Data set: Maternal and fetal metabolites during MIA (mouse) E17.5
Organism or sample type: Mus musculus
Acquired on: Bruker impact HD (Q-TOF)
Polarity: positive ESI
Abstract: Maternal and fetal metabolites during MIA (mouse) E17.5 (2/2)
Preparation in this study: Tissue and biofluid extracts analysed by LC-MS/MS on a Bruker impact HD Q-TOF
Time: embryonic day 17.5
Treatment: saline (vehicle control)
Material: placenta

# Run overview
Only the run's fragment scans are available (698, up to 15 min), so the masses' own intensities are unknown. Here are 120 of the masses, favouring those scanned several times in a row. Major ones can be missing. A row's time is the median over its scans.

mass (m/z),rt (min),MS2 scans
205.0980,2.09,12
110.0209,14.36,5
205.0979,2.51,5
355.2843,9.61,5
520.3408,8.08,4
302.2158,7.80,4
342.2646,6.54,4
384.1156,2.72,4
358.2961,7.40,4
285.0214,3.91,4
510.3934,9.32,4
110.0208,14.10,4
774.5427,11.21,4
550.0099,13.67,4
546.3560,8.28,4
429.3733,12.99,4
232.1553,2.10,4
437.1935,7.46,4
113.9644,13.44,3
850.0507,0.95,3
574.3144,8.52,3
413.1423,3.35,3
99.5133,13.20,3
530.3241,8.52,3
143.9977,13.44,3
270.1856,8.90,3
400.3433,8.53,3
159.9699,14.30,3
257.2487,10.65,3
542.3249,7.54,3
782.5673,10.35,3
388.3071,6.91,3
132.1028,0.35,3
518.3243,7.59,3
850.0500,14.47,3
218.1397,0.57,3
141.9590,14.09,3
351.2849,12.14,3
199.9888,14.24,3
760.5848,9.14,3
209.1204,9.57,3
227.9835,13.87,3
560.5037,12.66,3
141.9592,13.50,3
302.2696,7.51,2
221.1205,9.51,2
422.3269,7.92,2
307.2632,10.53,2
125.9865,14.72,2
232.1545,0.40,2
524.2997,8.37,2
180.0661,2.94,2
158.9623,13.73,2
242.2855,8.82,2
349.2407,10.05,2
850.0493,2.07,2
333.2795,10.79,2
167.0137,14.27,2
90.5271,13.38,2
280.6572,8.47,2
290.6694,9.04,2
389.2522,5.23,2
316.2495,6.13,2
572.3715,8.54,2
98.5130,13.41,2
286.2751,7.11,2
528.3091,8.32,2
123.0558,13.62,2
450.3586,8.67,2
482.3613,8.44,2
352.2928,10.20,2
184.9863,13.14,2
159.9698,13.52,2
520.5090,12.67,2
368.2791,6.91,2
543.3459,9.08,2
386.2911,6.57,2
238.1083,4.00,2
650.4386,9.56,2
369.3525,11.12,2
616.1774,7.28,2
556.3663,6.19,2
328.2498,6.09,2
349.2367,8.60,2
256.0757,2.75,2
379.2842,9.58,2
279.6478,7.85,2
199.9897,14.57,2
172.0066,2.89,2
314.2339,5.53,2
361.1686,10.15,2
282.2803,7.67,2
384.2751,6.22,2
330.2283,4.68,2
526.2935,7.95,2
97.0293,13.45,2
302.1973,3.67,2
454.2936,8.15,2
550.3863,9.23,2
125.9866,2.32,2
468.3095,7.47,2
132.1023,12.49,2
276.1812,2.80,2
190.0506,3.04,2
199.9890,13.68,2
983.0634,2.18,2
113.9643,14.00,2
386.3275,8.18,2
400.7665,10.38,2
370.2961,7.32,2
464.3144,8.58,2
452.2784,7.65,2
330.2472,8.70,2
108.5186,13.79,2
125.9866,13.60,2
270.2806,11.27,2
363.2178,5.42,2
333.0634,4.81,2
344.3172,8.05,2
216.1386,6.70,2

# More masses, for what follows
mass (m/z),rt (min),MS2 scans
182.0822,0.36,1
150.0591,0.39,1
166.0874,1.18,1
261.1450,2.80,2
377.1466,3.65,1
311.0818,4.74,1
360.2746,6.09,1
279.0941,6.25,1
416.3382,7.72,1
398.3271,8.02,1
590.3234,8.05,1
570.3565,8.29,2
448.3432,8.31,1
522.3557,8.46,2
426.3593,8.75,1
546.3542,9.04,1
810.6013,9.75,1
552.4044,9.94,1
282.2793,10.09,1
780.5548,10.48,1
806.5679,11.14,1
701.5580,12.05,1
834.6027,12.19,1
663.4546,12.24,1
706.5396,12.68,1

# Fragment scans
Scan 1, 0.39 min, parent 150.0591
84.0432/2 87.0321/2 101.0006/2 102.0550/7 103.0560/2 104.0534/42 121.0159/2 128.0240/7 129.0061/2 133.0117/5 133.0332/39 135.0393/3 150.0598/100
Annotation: [M+H]+ of C5H11NO2S, probably Methionine, CSCCC(N)C(=O)O. Confidence 0.80. Likely class: Carboxylic acids and derivatives. This scan alone may not settle the call.
Candidates for C5H11NO2S [M+H]+, with the chance of each:
Methionine, CSCCC(N)C(=O)O (80%)
none of these (20%)
Annotated peaks:
150.0598: C5H12NO2S+ (precursor)
133.0332: C5H9O2S+ (loss of NH3)
104.0534: C4H10NS+ (loss of CH2O2)
102.0550: C4H8NO2+ (loss of CH4S)

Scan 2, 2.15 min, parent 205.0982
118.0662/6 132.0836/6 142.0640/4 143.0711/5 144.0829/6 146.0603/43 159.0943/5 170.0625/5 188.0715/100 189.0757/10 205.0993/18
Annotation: Putatively Tryptophan (C11H12N2O2, [M+H]+): C(c1c[nH]c2ccccc12)C(N)C(=O)O The isomer O=C(O)CNCc1c[nH]c2ccccc12 fits about as well. Class: Indoles and derivatives.
Annotated peaks:
205.0993: C11H13N2O2+ (precursor)
188.0715: C11H10NO2+ (loss of NH3)
146.0603: C9H8NO+ (loss of C2H5NO)
118.0662: C8H8N+ (loss of C3H5NO2)

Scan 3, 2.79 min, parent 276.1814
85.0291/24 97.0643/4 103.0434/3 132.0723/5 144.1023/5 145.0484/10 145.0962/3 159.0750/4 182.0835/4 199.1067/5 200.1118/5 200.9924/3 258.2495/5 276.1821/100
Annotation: Fragments are those of a acylcarnitine. Mass fits CAR 6:0;O, C13H25NO5, as [M+H]+.
Annotated peaks:
276.1821: C13H26NO5+ (precursor)
144.1023: C7H14NO2+
97.0643: C6H9O+
85.0291: C4H5O2+

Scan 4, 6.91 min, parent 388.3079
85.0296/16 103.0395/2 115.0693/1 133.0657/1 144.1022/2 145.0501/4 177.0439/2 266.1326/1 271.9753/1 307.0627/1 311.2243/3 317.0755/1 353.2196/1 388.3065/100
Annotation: CAR 14:0;O, C21H41NO5, [M+H]+; acylcarnitine by its class-specific fragments. The places of the oxygens and of any double bond are not determined.
Annotated peaks:
388.3065: C21H42NO5+ (precursor)
311.2243: C18H31O4+
145.0501: C6H9O4+
144.1022: C7H14NO2+
133.0657: C9H9O+
103.0395: C4H7O3+
85.0296: C4H5O2+

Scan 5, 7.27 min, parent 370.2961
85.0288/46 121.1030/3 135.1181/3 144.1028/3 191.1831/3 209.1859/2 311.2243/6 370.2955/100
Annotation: Fragments are those of a acylcarnitine. Mass fits CAR 14:1, C21H39NO4, as [M+H]+.
Annotated peaks:
370.2955: C21H40NO4+ (precursor)
311.2243: C18H31O4+ (loss of C3H9N)
144.1028: C7H14NO2+
135.1181: C10H15+
85.0288: C4H5O2+

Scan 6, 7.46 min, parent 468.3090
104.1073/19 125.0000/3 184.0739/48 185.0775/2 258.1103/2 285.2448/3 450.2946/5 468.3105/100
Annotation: Fragments are those of a lysophosphatidylcholine. Mass fits LPC 14:0, C22H46NO7P, as [M+H]+.
Annotated peaks:
468.3105: C22H47NO7P+ (precursor)
285.2448: C17H33O3+
258.1103: C8H21NO6P+
184.0739: C5H15NO4P+
125.0000: C2H6O4P+
104.1073: C5H14NO+

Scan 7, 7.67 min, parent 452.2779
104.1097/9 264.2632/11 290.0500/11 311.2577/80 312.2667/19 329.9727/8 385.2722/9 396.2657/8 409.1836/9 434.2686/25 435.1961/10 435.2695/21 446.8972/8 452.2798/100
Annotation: Level 3: LPE 16:1 | C21H42NO7P | [M+H]+.
Annotated peaks:
452.2798: C21H43NO7P+ (precursor)
434.2686: C21H41NO6P+ (loss of H2O)
385.2722: C18H42O6P+ (loss of C3HNO)
311.2577: C19H35O3+

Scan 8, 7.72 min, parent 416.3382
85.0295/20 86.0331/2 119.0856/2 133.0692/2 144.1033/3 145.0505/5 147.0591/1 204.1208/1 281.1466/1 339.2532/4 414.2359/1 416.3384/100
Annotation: [M+H]+ of CAR 16:0;O, C23H45NO5 (rule-based lipid annotation).
Annotated peaks:
416.3384: C23H46NO5+ (precursor)
339.2532: C20H35O4+
145.0505: C6H9O4+
144.1033: C7H14NO2+
119.0856: C9H11+
85.0295: C4H5O2+

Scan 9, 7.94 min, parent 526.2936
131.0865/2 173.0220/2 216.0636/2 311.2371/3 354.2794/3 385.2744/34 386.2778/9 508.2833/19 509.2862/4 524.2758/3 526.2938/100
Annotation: Fragments are those of a lysophosphatidylethanolamine. Mass fits LPE 22:6, C27H44NO7P, as [M+H]+.
Annotated peaks:
526.2938: C27H45NO7P+ (precursor)
508.2833: C27H43NO6P+ (loss of H2O)
385.2744: C25H37O3+
216.0636: C5H15NO6P+
173.0220: C3H10O6P+
131.0865: C10H11+

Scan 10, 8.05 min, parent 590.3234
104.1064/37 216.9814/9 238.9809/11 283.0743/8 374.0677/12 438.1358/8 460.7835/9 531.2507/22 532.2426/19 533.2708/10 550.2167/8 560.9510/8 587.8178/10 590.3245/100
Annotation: Tentatively the lipid LPC 22:6 (C30H50NO7P, [M+Na]+).

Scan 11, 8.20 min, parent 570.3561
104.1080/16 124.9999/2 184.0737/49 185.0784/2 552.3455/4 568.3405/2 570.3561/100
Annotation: LPC 22:5, C30H52NO7P, [M+H]+; lysophosphatidylcholine by its class-specific fragments. The chain is known only by its carbons and double bonds.
Annotated peaks:
570.3561: C30H53NO7P+ (precursor)
552.3455: C30H51NO6P+ (loss of H2O)
184.0737: C5H15NO4P+
124.9999: C2H6O4P+
104.1080: C5H14NO+

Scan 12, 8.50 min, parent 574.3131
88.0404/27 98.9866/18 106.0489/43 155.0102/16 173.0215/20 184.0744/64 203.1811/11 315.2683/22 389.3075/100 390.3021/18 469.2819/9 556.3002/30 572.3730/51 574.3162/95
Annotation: Probably LPS 22:4, C28H48NO9P, as [M+H]+. Confidence 0.89.
Annotated peaks:
574.3162: C28H49NO9P+ (precursor)
390.3021: C24H40NO3+
389.3075: C25H41O3+
315.2683: C22H35O+
203.1811: C15H23+
184.0744: C5H15NO4P+
173.0215: C3H10O6P+
155.0102: C3H8O5P+
88.0404: C3H6NO2+

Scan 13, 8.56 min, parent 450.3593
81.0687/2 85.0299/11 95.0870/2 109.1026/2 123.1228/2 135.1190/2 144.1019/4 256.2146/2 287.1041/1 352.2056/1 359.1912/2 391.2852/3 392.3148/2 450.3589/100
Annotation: Fragments are those of a acylcarnitine. Mass fits CAR 20:3, C27H47NO4, as [M+H]+.
Annotated peaks:
450.3589: C27H48NO4+ (precursor)
391.2852: C24H39O4+ (loss of C3H9N)
144.1019: C7H14NO2+

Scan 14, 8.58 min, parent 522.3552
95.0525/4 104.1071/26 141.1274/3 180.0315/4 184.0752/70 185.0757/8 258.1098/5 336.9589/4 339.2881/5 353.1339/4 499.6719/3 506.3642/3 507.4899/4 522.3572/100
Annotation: Fragments are those of a lysophosphatidylcholine. Mass fits LPC 18:1, C26H52NO7P, as [M+H]+. The chain is known only by its carbons and double bonds.
Annotated peaks:
522.3572: C26H53NO7P+ (precursor)
258.1098: C8H21NO6P+
141.1274: C9H17O+
104.1071: C5H14NO+

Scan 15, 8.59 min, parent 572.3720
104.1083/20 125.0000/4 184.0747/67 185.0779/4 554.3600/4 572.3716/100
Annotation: [M+H]+ of LPC 22:4, C30H54NO7P (rule-based lipid annotation). The chain is known only by its carbons and double bonds.
Annotated peaks:
572.3716: C30H55NO7P+ (precursor)
554.3600: C30H53NO6P+ (loss of H2O)
184.0747: C5H15NO4P+
125.0000: C2H6O4P+
104.1083: C5H14NO+

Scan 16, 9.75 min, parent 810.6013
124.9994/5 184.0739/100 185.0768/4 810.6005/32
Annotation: PC 38:4, C46H84NO8P, [M+H]+; phosphatidylcholine by its class-specific fragments.
Annotated peaks:
810.6005: C46H85NO8P+ (precursor)
184.0739: C5H15NO4P+
124.9994: C2H6O4P+

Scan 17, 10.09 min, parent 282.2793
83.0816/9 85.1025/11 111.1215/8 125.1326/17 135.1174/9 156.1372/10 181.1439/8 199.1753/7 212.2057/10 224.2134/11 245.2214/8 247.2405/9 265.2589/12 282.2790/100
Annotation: Tentatively the lipid FA 18:1 amide (C18H35NO, [M+H]+).

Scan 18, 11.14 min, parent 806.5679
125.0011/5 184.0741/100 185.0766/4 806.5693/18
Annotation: Lipid: PC 38:6 (C46H80NO8P, [M+H]+). Only the total of carbons and double bonds is known.
Annotated peaks:
806.5693: C46H81NO8P+ (precursor)
184.0741: C5H15NO4P+
125.0011: C2H6O4P+

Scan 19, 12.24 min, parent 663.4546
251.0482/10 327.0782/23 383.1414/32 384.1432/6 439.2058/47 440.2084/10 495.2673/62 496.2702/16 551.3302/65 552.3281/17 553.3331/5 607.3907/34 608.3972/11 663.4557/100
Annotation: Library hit: Tris(2,4-di-tert-butylphenyl)phosphate; C42H63O4P; [M+H]+; CC(C)(C)c1ccc(OP(=O)(Oc2ccc(C(C)(C)C)cc2C(C)(C)C)Oc2ccc(C(C)(C)C)cc2C(C)(C)C)c(C(C)(C)C)c1. (Organic acids and derivatives / Organic phosphoric acids and derivatives).
Annotated peaks:
663.4557: C42H64O4P+ (precursor)
607.3907: C38H56O4P+ (loss of C4H8)
551.3302: C34H48O4P+
495.2673: C30H40O4P+
439.2058: C26H32O4P+
383.1414: C22H24O4P+
327.0782: C18H16O4P+

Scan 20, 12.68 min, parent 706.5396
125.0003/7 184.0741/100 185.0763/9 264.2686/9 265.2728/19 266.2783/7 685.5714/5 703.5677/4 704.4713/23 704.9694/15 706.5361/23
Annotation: PC 30:0, C38H76NO8P, [M+H]+; phosphatidylcholine by its class-specific fragments. Sum composition; the individual chains are not resolved.
Annotated peaks:
706.5361: C38H77NO8P+ (precursor)
264.2686: C18H34N+
184.0741: C5H15NO4P+
125.0003: C2H6O4P+

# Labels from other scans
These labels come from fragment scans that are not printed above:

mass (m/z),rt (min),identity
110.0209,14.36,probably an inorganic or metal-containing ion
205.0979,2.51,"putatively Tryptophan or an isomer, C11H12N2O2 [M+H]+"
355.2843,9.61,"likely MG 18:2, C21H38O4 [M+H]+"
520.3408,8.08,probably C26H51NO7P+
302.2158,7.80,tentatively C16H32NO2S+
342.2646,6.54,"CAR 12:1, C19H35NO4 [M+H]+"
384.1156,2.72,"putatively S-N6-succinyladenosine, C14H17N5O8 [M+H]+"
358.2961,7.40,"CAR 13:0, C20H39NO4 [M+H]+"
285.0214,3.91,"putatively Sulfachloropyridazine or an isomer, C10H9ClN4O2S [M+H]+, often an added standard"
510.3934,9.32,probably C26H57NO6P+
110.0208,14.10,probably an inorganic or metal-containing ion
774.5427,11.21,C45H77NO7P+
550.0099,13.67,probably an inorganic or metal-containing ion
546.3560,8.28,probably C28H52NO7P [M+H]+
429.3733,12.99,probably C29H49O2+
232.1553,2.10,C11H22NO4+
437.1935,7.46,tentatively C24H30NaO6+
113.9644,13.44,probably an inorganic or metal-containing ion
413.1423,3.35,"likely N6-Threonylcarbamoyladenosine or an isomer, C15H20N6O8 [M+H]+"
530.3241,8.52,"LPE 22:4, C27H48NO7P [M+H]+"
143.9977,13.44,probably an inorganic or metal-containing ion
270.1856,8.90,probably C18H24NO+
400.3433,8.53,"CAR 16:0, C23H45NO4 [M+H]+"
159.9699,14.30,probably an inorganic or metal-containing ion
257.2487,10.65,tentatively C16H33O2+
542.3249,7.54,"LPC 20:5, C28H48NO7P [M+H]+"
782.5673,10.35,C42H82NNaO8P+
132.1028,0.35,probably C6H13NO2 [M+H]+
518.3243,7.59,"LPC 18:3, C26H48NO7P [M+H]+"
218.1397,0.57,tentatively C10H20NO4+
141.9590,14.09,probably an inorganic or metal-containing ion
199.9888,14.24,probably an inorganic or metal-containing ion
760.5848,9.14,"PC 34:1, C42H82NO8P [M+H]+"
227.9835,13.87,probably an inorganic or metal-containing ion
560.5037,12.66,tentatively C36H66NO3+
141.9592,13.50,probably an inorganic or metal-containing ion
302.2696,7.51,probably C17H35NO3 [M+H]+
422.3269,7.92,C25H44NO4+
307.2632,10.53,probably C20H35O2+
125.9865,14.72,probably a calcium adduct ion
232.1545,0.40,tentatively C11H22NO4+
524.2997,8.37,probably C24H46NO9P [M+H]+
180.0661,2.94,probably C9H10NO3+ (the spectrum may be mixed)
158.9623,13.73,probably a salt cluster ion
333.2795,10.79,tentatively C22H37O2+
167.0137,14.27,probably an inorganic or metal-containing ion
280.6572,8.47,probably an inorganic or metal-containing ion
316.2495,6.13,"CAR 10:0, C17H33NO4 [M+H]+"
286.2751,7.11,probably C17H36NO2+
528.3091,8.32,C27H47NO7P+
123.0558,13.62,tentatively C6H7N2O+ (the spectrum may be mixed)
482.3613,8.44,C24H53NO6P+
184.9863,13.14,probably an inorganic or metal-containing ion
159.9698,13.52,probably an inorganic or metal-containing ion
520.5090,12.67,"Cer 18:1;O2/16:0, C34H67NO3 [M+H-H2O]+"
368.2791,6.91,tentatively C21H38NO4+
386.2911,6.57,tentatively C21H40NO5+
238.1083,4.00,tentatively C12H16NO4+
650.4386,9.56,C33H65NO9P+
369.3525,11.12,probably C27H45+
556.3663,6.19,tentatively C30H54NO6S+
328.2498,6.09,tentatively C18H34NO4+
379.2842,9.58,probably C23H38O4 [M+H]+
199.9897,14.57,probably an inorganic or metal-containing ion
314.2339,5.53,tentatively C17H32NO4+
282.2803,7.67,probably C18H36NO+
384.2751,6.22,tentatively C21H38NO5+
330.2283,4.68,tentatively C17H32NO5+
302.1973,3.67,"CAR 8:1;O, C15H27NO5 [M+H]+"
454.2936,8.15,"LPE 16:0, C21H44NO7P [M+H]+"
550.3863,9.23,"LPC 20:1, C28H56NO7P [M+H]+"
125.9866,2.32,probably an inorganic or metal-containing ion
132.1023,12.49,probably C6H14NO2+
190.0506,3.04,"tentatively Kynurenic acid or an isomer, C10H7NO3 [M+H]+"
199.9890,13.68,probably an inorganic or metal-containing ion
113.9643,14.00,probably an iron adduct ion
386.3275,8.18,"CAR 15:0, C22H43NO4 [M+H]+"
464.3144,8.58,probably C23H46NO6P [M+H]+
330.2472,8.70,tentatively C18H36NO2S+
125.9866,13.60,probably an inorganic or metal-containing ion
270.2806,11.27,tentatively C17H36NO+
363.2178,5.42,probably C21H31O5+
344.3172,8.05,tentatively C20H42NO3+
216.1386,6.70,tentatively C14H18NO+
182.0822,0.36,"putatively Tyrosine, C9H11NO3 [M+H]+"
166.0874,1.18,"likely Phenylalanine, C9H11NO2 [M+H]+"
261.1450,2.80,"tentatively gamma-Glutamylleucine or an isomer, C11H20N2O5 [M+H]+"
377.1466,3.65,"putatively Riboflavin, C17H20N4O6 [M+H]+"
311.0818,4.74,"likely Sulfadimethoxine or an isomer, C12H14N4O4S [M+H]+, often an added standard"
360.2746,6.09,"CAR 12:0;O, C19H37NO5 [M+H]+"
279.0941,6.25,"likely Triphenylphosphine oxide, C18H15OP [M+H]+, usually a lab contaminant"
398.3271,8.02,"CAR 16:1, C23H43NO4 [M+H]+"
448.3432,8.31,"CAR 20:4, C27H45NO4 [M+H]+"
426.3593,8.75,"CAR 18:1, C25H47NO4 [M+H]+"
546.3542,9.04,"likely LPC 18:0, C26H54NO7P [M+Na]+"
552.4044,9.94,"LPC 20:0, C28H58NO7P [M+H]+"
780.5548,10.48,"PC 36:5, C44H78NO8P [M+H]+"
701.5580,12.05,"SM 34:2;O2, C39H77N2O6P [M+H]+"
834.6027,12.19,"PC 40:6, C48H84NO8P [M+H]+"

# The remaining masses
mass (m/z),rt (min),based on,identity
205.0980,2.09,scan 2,"putatively Tryptophan or an isomer, C11H12N2O2 [M+H]+"
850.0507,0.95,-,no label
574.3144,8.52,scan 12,"likely LPS 22:4, C28H48NO9P [M+H]+"
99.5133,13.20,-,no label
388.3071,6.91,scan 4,"CAR 14:0;O, C21H41NO5 [M+H]+"
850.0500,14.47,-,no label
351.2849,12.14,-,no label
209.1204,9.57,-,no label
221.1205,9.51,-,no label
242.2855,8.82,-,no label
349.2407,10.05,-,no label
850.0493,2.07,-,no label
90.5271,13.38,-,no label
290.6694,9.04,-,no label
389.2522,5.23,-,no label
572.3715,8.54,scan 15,"LPC 22:4, C30H54NO7P [M+H]+"
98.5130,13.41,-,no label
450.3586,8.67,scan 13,"CAR 20:3, C27H47NO4 [M+H]+"
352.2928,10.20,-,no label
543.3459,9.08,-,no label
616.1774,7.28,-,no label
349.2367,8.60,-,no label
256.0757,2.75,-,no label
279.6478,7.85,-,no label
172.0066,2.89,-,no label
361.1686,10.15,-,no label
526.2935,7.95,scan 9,"LPE 22:6, C27H44NO7P [M+H]+"
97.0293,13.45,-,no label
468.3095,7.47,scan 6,"LPC 14:0, C22H46NO7P [M+H]+"
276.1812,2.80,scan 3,"CAR 6:0;O, C13H25NO5 [M+H]+"
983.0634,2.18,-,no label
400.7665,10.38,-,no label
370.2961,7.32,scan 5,"CAR 14:1, C21H39NO4 [M+H]+"
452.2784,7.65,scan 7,"LPE 16:1, C21H42NO7P [M+H]+"
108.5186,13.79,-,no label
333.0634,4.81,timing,"probably [M+Na]+ of the molecule that gives 311.0818 (likely Sulfadimethoxine or an isomer), often an added standard"
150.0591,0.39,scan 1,"likely Methionine, C5H11NO2S [M+H]+"
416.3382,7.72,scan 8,"CAR 16:0;O, C23H45NO5 [M+H]+"
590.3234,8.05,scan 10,"tentatively LPC 22:6, C30H50NO7P [M+Na]+"
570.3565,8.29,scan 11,"LPC 22:5, C30H52NO7P [M+H]+"
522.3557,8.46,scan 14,"LPC 18:1, C26H52NO7P [M+H]+"
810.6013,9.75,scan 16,"PC 38:4, C46H84NO8P [M+H]+"
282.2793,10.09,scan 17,"tentatively FA 18:1 amide, C18H35NO [M+H]+, usually a lab contaminant"
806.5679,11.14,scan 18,"PC 38:6, C46H80NO8P [M+H]+"
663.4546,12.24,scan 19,"putatively Tris(2,4-di-tert-butylphenyl)phosphate, C42H63O4P [M+H]+, usually a lab contaminant"
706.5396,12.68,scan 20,"PC 30:0, C38H76NO8P [M+H]+"

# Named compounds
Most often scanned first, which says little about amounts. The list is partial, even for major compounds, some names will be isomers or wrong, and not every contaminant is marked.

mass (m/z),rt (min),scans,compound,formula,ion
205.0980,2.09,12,putatively Tryptophan or an isomer,C11H12N2O2,[M+H]+
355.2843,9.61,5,likely MG 18:2,C21H38O4,[M+H]+
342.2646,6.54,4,CAR 12:1,C19H35NO4,[M+H]+
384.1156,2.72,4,putatively S-N6-succinyladenosine,C14H17N5O8,[M+H]+
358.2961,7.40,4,CAR 13:0,C20H39NO4,[M+H]+
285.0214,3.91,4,"putatively Sulfachloropyridazine or an isomer, often an added standard",C10H9ClN4O2S,[M+H]+
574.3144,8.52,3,likely LPS 22:4,C28H48NO9P,[M+H]+
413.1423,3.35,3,likely N6-Threonylcarbamoyladenosine or an isomer,C15H20N6O8,[M+H]+
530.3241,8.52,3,LPE 22:4,C27H48NO7P,[M+H]+
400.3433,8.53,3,CAR 16:0,C23H45NO4,[M+H]+
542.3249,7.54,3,LPC 20:5,C28H48NO7P,[M+H]+
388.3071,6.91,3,CAR 14:0;O,C21H41NO5,[M+H]+
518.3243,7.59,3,LPC 18:3,C26H48NO7P,[M+H]+
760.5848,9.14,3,PC 34:1,C42H82NO8P,[M+H]+
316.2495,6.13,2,CAR 10:0,C17H33NO4,[M+H]+
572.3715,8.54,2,LPC 22:4,C30H54NO7P,[M+H]+
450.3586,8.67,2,CAR 20:3,C27H47NO4,[M+H]+
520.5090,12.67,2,Cer 18:1;O2/16:0,C34H67NO3,[M+H-H2O]+
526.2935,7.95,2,LPE 22:6,C27H44NO7P,[M+H]+
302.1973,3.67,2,CAR 8:1;O,C15H27NO5,[M+H]+
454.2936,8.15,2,LPE 16:0,C21H44NO7P,[M+H]+
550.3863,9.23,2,LPC 20:1,C28H56NO7P,[M+H]+
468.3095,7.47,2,LPC 14:0,C22H46NO7P,[M+H]+
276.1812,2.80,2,CAR 6:0;O,C13H25NO5,[M+H]+
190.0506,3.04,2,tentatively Kynurenic acid or an isomer,C10H7NO3,[M+H]+
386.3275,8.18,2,CAR 15:0,C22H43NO4,[M+H]+
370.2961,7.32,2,CAR 14:1,C21H39NO4,[M+H]+
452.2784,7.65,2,LPE 16:1,C21H42NO7P,[M+H]+
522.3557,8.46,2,LPC 18:1,C26H52NO7P,[M+H]+
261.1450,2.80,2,tentatively gamma-Glutamylleucine or an isomer,C11H20N2O5,[M+H]+
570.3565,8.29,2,LPC 22:5,C30H52NO7P,[M+H]+
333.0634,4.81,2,"likely Sulfadimethoxine or an isomer, often an added standard",C12H14N4O4S,probably [M+Na]+
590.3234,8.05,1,tentatively LPC 22:6,C30H50NO7P,[M+Na]+
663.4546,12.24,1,"putatively Tris(2,4-di-tert-butylphenyl)phosphate, usually a lab contaminant",C42H63O4P,[M+H]+
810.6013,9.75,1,PC 38:4,C46H84NO8P,[M+H]+
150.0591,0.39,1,likely Methionine,C5H11NO2S,[M+H]+
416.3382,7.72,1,CAR 16:0;O,C23H45NO5,[M+H]+
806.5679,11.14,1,PC 38:6,C46H80NO8P,[M+H]+
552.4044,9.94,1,LPC 20:0,C28H58NO7P,[M+H]+
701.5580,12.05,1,SM 34:2;O2,C39H77N2O6P,[M+H]+
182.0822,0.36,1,putatively Tyrosine,C9H11NO3,[M+H]+
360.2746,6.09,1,CAR 12:0;O,C19H37NO5,[M+H]+
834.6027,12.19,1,PC 40:6,C48H84NO8P,[M+H]+
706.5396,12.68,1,PC 30:0,C38H76NO8P,[M+H]+
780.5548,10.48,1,PC 36:5,C44H78NO8P,[M+H]+
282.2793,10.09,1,"tentatively FA 18:1 amide, usually a lab contaminant",C18H35NO,[M+H]+
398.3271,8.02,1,CAR 16:1,C23H43NO4,[M+H]+
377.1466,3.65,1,putatively Riboflavin,C17H20N4O6,[M+H]+
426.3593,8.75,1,CAR 18:1,C25H47NO4,[M+H]+
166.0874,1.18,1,likely Phenylalanine,C9H11NO2,[M+H]+
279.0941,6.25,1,"likely Triphenylphosphine oxide, usually a lab contaminant",C18H15OP,[M+H]+
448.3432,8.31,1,CAR 20:4,C27H45NO4,[M+H]+
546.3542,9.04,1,likely LPC 18:0,C26H54NO7P,[M+Na]+